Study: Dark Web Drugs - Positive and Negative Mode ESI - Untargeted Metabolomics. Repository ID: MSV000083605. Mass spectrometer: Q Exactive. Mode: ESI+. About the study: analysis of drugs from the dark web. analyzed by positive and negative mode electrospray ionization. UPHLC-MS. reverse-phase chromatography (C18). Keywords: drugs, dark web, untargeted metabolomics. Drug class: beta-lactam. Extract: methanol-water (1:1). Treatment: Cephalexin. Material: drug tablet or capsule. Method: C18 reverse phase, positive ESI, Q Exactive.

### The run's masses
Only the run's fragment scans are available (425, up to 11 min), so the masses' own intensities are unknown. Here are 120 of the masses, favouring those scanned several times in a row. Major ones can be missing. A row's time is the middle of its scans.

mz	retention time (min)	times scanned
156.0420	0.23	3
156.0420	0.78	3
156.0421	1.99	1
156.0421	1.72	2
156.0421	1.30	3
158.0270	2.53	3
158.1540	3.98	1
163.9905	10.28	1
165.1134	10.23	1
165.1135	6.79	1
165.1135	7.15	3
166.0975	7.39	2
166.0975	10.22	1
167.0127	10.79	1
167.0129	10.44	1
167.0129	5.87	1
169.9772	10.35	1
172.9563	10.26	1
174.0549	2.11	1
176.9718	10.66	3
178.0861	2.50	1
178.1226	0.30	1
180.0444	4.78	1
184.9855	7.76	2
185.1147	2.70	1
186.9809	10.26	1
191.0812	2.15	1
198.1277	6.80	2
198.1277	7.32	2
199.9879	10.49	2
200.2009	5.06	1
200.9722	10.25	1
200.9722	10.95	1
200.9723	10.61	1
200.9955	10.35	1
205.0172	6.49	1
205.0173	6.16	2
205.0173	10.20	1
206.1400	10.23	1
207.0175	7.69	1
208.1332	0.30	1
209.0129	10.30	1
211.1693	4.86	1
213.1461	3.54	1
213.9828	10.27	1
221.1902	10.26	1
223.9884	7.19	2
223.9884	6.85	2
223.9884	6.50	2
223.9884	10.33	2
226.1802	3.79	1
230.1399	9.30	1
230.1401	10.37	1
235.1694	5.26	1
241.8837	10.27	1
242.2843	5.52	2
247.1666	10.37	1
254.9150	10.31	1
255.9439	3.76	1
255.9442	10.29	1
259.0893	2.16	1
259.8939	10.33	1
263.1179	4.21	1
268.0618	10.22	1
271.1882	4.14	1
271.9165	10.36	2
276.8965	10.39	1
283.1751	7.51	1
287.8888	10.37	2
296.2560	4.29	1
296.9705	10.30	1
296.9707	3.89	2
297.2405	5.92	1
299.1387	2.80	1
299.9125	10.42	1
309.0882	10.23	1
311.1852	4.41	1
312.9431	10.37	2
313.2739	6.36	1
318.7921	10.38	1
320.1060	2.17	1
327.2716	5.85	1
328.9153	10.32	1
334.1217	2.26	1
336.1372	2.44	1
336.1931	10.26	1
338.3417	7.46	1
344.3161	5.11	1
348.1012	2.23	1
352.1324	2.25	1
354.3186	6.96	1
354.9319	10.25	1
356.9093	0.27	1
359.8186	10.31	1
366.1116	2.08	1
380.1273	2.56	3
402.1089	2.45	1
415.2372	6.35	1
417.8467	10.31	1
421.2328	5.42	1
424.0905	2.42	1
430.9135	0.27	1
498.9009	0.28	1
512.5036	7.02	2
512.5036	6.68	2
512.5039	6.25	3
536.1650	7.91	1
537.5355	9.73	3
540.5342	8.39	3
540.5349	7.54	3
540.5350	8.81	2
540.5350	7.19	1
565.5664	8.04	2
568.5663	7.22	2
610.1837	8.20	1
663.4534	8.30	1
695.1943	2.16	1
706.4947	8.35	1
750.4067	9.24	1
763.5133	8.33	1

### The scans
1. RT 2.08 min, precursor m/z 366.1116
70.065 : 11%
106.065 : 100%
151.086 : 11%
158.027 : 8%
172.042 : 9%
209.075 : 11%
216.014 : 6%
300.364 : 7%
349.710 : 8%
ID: Likely formula C16H19N3O5S ([M+H]+, ion C16H20N3O5S+). Confidence 0.83.
Assigned peaks: 70.065: C4H8N+; 106.065: C7H8N+; 151.086: C8H11N2O+; 158.027: C6H8NO2S+; 172.042: C7H10NO2S+; 209.075: C10H13N2OS+

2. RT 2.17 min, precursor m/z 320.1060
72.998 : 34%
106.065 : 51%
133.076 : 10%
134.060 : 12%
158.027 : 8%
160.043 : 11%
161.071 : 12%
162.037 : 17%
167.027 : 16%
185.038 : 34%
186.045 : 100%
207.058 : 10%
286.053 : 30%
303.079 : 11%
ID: Likely formula C15H17N3O3S ([M+H]+, ion C15H18N3O3S+). Confidence 0.88.
Assigned peaks: 106.065: C7H8N+; 133.076: C8H9N2+; 134.060: C8H8NO+; 158.027: C6H8NO2S+; 160.043: C6H10NO2S+; 161.071: C9H9N2O+; 162.037: C9H8NS+; 167.027: C7H7N2OS+; 185.038: C7H9N2O2S+; 186.045: C7H10N2O2S+•; 207.058: C10H11N2OS+; 303.079: C15H15N2O3S+ (NH3 lost)

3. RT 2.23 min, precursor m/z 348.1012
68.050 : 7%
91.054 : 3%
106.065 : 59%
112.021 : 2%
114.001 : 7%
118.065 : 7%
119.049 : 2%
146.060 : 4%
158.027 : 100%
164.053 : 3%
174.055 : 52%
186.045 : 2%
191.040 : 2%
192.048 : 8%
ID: Likely formula C16H17N3O4S ([M+H]+, ion C16H18N3O4S+). Confidence 1.00. Likely class: Lactams.
Assigned peaks: 68.050: C4H6N+; 106.065: C7H8N+; 114.001: C4H4NOS+; 118.065: C8H8N+; 158.027: C6H8NO2S+; 174.055: C10H8NO2+; 192.048: C10H10NOS+

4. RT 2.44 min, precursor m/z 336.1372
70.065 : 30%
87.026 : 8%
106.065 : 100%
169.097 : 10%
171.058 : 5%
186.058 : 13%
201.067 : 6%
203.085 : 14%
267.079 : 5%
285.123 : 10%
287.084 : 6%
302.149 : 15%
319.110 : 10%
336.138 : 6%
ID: Likely formula C16H21N3O3S ([M+H]+, ion C16H22N3O3S+). Confidence 0.91.
Assigned peaks: 70.065: C4H8N+; 87.026: C4H7S+; 106.065: C7H8N+; 169.097: C8H13N2O2+; 171.058: C7H11N2OS+; 186.058: C8H12NO2S+; 203.085: C8H15N2O2S+; 267.079: C12H15N2O3S+ (C4H7N lost); 285.123: C16H17N2O3+; 287.084: C15H15N2O2S+; 302.149: C16H20N3O3+ (H2S lost); 319.110: C16H19N2O3S+ (NH3 lost); 336.138: C16H22N3O3S+ (precursor)

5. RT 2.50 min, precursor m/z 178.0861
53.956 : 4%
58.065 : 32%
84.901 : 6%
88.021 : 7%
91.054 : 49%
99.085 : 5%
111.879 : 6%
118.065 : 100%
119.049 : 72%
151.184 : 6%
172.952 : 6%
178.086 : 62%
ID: Likely formula C10H11NO2 ([M+H]+, ion C10H12NO2+). Confidence 0.79.
Assigned peaks: 58.065: C3H8N+; 91.054: C7H7+ (C3H5NO2 lost); 118.065: C8H8N+ (C2H4O2 lost); 119.049: C8H7O+ (C2H5NO lost); 178.086: C10H12NO2+ (precursor)

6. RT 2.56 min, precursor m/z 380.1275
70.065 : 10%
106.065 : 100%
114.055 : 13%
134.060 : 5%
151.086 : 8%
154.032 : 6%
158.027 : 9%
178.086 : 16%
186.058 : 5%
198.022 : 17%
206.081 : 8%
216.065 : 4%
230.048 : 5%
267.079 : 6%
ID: Likely formula C17H21N3O5S ([M+H]+, ion C17H22N3O5S+). Confidence 0.97.
Possible structures for C17H21N3O5S [M+H]+ (probability): COC(=O)C(NC(=O)C(N)c1ccccc1)C1NC(C(=O)O)=C(C)CS1 (in silico) 7%; COC1(NC(=O)C(N)c2ccccc2)C(=O)N2C(C(=O)O)C(C)(C)SC21 6%; other 87%
Assigned peaks: 70.065: C4H8N+; 106.065: C7H8N+; 114.055: C5H8NO2+; 134.060: C8H8NO+; 151.086: C8H11N2O+; 154.032: C7H8NOS+; 158.027: C6H8NO2S+; 178.086: C10H12NO2+; 186.058: C8H12NO2S+; 198.022: C8H8NO3S+; 206.081: C11H12NO3+; 230.048: C9H12NO4S+; 267.079: C12H15N2O3S+

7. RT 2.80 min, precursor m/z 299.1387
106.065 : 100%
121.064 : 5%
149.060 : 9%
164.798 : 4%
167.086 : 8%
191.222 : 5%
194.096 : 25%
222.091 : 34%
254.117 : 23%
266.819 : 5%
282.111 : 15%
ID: Likely formula C17H18N2O3 ([M+H]+, ion C17H19N2O3+). Confidence 0.94.
Possible structures for C17H18N2O3 [M+H]+ (probability): methyl 2-[(2-amino-2-phenylacetyl)amino]-2-phenylacetate, COC(=O)C(NC(=O)C(N)c1ccccc1)c1ccccc1 (in silico) 24%; other 76%
Assigned peaks: 106.065: C7H8N+; 121.064: C8H9O+; 149.060: C9H9O2+; 167.086: C13H11+; 194.096: C14H12N+; 222.091: C15H12NO+ (C2H7NO2 lost); 254.117: C16H16NO2+ (CH3NO lost)

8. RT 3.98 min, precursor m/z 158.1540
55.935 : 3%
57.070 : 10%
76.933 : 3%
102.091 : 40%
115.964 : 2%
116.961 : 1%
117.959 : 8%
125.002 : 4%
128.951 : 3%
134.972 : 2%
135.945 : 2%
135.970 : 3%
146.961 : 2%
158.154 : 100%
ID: Likely formula C9H19NO ([M+H]+, ion C9H20NO+). Confidence 0.92.
Assigned peaks: 57.070: C4H9+; 102.091: C5H12NO+ (C4H8 lost); 158.154: C9H20NO+ (precursor)

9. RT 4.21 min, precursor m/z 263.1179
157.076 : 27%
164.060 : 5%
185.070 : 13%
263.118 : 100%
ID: Likely formula C17H14N2O ([M+H]+, ion C17H15N2O+). Confidence 0.74.
Assigned peaks: 157.076: C10H9N2+; 185.070: C11H9N2O+ (C6H6 lost); 263.118: C17H15N2O+ (precursor)

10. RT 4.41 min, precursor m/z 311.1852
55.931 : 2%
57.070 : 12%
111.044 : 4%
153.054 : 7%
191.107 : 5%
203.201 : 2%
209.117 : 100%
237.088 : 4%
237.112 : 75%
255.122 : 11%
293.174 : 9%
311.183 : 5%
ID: Likely formula C17H26O5 ([M+H]+, ion C17H27O5+). Confidence 0.83.
Assigned peaks: 57.070: C4H9+; 111.044: C6H7O2+; 153.054: C8H9O3+; 191.107: C12H15O2+; 209.117: C12H17O3+; 237.112: C13H17O4+ (C4H10O lost); 255.122: C13H19O5+ (C4H8 lost); 293.174: C17H25O4+ (H2O lost); 311.183: C17H27O5+ (precursor)

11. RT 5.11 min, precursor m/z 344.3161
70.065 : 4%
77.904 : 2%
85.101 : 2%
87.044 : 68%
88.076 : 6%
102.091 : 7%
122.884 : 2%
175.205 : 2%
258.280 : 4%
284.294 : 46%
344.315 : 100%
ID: Likely formula C20H41NO3 ([M+H]+, ion C20H42NO3+). Confidence 0.90.
Possible structures for C20H41NO3 [M+H]+ (probability): CCCCCCCCCCCCCCN(CCO)CCOC(C)=O (in silico) 19%; other 81%
Assigned peaks: 70.065: C4H8N+; 87.044: C4H7O2+; 88.076: C4H10NO+; 102.091: C5H12NO+; 284.294: C18H38NO+ (C2H4O2 lost); 344.315: C20H42NO3+ (precursor)

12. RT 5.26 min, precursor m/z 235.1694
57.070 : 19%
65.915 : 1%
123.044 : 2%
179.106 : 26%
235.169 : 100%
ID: [M+H]+ of C15H22O2, probably 3,5-Ditert-butyl-4-hydroxybenzaldehyde, CC(C)(C)c1cc(C=O)cc(C(C)(C)C)c1O. Confidence 0.88.
Possible structures for C15H22O2 [M+H]+ (probability): 3,5-Ditert-butyl-4-hydroxybenzaldehyde, CC(C)(C)c1cc(C=O)cc(C(C)(C)C)c1O 88%; 3,5-Di-tert-butylsalicylaldehyde, CC(C)(C)c1cc(C=O)c(O)c(C(C)(C)C)c1 6%; other 6%
Assigned peaks: 57.070: C4H9+ (piece *C(C)(C)C); 123.044: C7H7O2+; 179.106: C11H15O2+ (piece *c1cc(C=O)cc(C(C)(C)C)c1O); 235.169: C15H23O2+ (precursor)

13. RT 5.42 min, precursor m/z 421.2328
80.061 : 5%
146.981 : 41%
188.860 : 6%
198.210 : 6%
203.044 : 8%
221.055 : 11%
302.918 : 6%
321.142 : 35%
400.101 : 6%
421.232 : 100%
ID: Likely formula C18H39O7P ([M+Na]+, ion C18H39NaO7P+). Confidence 0.98.
Possible structures for C18H39O7P [M+Na]+ (probability): Tri(butoxyethyl)phosphate, CCCCOCCOP(=O)(OCCOCCCC)OCCOCCCC 17%; other 83%
Assigned peaks: 146.981: C2H5NaO4P+; 203.044: C6H13NaO4P+; 221.055: C6H15NaO5P+; 321.142: C12H27NaO6P+; 421.232: C18H39NaO7P+ (precursor)

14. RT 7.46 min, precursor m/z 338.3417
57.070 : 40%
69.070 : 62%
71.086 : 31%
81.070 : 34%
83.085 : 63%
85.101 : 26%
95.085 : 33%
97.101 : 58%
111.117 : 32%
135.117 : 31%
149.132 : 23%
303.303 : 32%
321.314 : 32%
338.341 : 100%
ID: [M+H]+ of FA 22:1 amide, C22H43NO; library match, given at the level the spectrum supports.
Assigned peaks: 57.070: C4H9+; 69.070: C5H9+; 71.086: C5H11+; 81.070: C6H9+; 83.085: C6H11+; 85.101: C6H13+; 95.085: C7H11+; 97.101: C7H13+; 111.117: C8H15+; 135.117: C10H15+; 149.132: C11H17+; 303.303: C22H39+ (H2O + NH3 lost); 321.314: C22H41O+ (NH3 lost); 338.341: C22H44NO+ (precursor)

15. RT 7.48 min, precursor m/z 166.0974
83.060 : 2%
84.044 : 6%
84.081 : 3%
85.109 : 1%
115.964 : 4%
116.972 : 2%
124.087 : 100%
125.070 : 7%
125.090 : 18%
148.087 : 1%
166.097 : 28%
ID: Likely formula C8H11N3O ([M+H]+, ion C8H12N3O+). Confidence 0.99.
Possible structures for C8H11N3O [M+H]+ (probability): N-(4,6-dimethylpyrimidin-2-yl)acetamide, CC(=O)Nc1nc(C)cc(C)n1 5%; N-(2,5-dimethylpyrimidin-4-yl)acetamide, CC(=O)Nc1nc(C)ncc1C (in silico) 5%; other 90%
Assigned peaks: 84.044: C4H6NO+ (C4H6N2 lost); 124.087: C6H10N3+ (C2H2O lost); 125.070: C6H9N2O+ (C2H3N lost); 166.097: C8H12N3O+ (precursor)

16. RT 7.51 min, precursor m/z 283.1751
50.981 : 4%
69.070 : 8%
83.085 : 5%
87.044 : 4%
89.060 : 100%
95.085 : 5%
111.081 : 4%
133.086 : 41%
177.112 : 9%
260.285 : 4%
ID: Best structure, with high confidence: Hexaethylene glycol, OCCOCCOCCOCCOCCOCCO (C12H26O7, [M+H]+). Confidence 0.90. Likely class: Organooxygen compounds.
Possible structures for C12H26O7 [M+H]+ (probability): Hexaethylene glycol, OCCOCCOCCOCCOCCOCCO 90%; other 10%
Assigned peaks: 69.070: C5H9+; 83.085: C6H11+; 87.044: C4H7O2+; 89.060: C4H9O2+ (piece *CCOCCO); 95.085: C7H11+; 111.081: C7H11O+; 133.086: C6H13O3+ (piece *CCOCCOCCO); 177.112: C8H17O4+ (piece *CCOCCOCCOCCO)

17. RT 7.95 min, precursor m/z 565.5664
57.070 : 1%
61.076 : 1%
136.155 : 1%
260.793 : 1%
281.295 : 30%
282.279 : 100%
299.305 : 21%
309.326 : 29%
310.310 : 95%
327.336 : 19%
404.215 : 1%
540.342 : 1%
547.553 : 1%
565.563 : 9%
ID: [M+H]+ of C36H72N2O2; probably N-[2-(hexadecanoylamino)ethyl]octadecanamide, CCCCCCCCCCCCCCCCCC(=O)NCCNC(=O)CCCCCCCCCCCCCCC or a near isomer. Confidence 0.73.
Assigned peaks: 281.295: C18H37N2+; 282.279: C18H36NO+; 299.305: C18H39N2O+; 309.326: C20H41N2+; 310.310: C20H40NO+; 327.336: C20H43N2O+; 565.563: C36H73N2O2+ (precursor)

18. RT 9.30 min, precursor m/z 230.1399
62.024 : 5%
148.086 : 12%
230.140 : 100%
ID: Likely formula C12H15N5 ([M+H]+, ion C12H16N5+). A better scan would help confirm this. Confidence 0.75.
Assigned peaks: 148.086: C8H10N3+ (C4H6N2 lost); 230.140: C12H16N5+ (precursor)

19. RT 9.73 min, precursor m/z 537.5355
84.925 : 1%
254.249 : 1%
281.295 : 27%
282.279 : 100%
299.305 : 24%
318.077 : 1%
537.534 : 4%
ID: [M+H]+ of C34H68N2O2; probably N-[2-(hexadecanoylamino)ethyl]hexadecanamide, CCCCCCCCCCCCCCCC(=O)NCCNC(=O)CCCCCCCCCCCCCCC or a near isomer. Confidence 0.73. Likely class: Fatty Acyls.
Assigned peaks: 281.295: C18H37N2+; 282.279: C18H36NO+; 299.305: C18H39N2O+; 537.534: C34H69N2O2+ (precursor)

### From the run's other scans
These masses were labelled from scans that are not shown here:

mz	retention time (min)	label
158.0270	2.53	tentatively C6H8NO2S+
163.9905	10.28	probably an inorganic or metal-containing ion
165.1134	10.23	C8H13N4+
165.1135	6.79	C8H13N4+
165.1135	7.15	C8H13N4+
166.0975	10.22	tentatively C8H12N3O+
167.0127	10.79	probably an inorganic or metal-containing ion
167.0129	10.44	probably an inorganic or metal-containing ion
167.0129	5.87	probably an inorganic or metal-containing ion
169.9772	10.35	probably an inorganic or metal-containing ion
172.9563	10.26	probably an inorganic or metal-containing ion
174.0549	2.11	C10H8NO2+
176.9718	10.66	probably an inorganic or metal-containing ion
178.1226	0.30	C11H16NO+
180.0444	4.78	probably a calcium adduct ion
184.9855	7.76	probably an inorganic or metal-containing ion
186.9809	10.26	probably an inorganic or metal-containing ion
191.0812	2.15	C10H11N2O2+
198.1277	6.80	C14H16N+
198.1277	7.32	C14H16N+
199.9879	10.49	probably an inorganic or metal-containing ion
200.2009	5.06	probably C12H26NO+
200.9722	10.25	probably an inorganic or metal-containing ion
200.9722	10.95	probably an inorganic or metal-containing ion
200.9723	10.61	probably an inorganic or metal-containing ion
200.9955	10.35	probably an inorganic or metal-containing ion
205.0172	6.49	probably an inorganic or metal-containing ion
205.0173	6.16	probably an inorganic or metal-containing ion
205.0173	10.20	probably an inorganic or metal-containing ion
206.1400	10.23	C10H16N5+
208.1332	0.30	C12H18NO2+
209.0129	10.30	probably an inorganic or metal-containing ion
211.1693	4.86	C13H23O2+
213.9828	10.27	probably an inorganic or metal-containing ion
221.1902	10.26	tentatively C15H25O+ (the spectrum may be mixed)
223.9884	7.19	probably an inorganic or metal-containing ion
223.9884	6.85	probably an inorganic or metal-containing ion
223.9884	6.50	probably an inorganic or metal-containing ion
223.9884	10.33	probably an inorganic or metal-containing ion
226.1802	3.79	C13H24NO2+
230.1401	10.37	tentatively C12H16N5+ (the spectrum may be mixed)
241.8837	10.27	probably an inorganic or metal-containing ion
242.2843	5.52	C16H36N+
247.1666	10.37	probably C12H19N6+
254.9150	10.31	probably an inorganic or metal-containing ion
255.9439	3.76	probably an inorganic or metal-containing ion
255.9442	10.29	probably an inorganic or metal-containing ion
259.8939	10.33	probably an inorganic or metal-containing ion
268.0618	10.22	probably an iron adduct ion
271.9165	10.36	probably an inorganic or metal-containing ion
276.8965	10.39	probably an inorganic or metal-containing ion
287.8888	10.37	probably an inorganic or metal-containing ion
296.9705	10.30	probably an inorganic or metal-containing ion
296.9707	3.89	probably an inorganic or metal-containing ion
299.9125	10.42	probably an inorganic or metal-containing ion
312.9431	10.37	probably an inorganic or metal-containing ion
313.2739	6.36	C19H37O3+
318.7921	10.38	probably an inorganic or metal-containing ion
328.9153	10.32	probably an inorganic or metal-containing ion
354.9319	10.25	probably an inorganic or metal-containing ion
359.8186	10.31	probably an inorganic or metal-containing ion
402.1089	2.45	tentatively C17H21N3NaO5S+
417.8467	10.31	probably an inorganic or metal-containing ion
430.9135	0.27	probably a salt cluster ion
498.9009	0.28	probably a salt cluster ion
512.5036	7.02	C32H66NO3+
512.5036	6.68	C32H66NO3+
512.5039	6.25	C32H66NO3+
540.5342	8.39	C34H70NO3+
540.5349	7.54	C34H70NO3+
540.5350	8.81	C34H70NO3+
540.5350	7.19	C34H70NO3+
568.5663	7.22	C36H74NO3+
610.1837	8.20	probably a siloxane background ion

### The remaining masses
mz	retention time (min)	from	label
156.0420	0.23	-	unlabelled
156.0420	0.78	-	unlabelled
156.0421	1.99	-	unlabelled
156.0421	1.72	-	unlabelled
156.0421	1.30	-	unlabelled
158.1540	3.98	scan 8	probably C9H19NO [M+H]+
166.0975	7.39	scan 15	probably C8H11N3O [M+H]+
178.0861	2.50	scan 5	probably C10H11NO2 [M+H]+
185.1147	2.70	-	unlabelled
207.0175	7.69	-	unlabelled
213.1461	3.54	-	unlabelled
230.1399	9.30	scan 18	probably C12H15N5 [M+H]+
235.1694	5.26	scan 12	likely 3,5-Ditert-butyl-4-hydroxybenzaldehyde, C15H22O2 [M+H]+, usually a lab contaminant
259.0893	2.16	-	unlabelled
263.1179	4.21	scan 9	probably C17H14N2O [M+H]+
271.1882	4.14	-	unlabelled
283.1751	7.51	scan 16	Hexaethylene glycol, C12H26O7 [M+H]+, usually a lab contaminant
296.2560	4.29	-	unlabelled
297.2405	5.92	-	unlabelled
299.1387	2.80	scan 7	probably C17H18N2O3 [M+H]+
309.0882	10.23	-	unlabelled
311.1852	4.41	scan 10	probably C17H26O5 [M+H]+
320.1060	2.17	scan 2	probably C15H17N3O3S [M+H]+
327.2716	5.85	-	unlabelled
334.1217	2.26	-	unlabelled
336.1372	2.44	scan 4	probably C16H21N3O3S [M+H]+
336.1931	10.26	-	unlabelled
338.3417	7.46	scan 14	putatively FA 22:1 amide, C22H43NO [M+H]+, usually a lab contaminant
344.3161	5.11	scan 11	probably C20H41NO3 [M+H]+
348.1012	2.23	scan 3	probably C16H17N3O4S [M+H]+
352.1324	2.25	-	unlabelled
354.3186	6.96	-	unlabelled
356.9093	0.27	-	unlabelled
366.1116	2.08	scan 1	probably C16H19N3O5S [M+H]+
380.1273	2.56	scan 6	probably C17H21N3O5S [M+H]+
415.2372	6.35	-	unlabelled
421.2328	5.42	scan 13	probably C18H39O7P [M+Na]+
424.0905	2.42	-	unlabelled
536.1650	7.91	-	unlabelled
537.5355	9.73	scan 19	likely N-[2-(hexadecanoylamino)ethyl]hexadecanamide or an isomer, C34H68N2O2 [M+H]+, usually a lab contaminant
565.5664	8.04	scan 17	likely N-[2-(hexadecanoylamino)ethyl]octadecanamide or an isomer, C36H72N2O2 [M+H]+, usually a lab contaminant
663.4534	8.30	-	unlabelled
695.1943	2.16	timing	probably [2M+H]+ of the molecule that gives 348.1012 (C16H17N3O4S)
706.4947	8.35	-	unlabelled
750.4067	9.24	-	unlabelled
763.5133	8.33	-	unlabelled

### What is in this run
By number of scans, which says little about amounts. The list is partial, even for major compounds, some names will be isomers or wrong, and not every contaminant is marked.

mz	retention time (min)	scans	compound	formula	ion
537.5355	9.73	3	likely N-[2-(hexadecanoylamino)ethyl]hexadecanamide or an isomer, usually a lab contaminant	C34H68N2O2	[M+H]+
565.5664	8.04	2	likely N-[2-(hexadecanoylamino)ethyl]octadecanamide or an isomer, usually a lab contaminant	C36H72N2O2	[M+H]+
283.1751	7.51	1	Hexaethylene glycol, usually a lab contaminant	C12H26O7	[M+H]+
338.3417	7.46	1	putatively FA 22:1 amide, usually a lab contaminant	C22H43NO	[M+H]+
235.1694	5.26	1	likely 3,5-Ditert-butyl-4-hydroxybenzaldehyde, usually a lab contaminant	C15H22O2	[M+H]+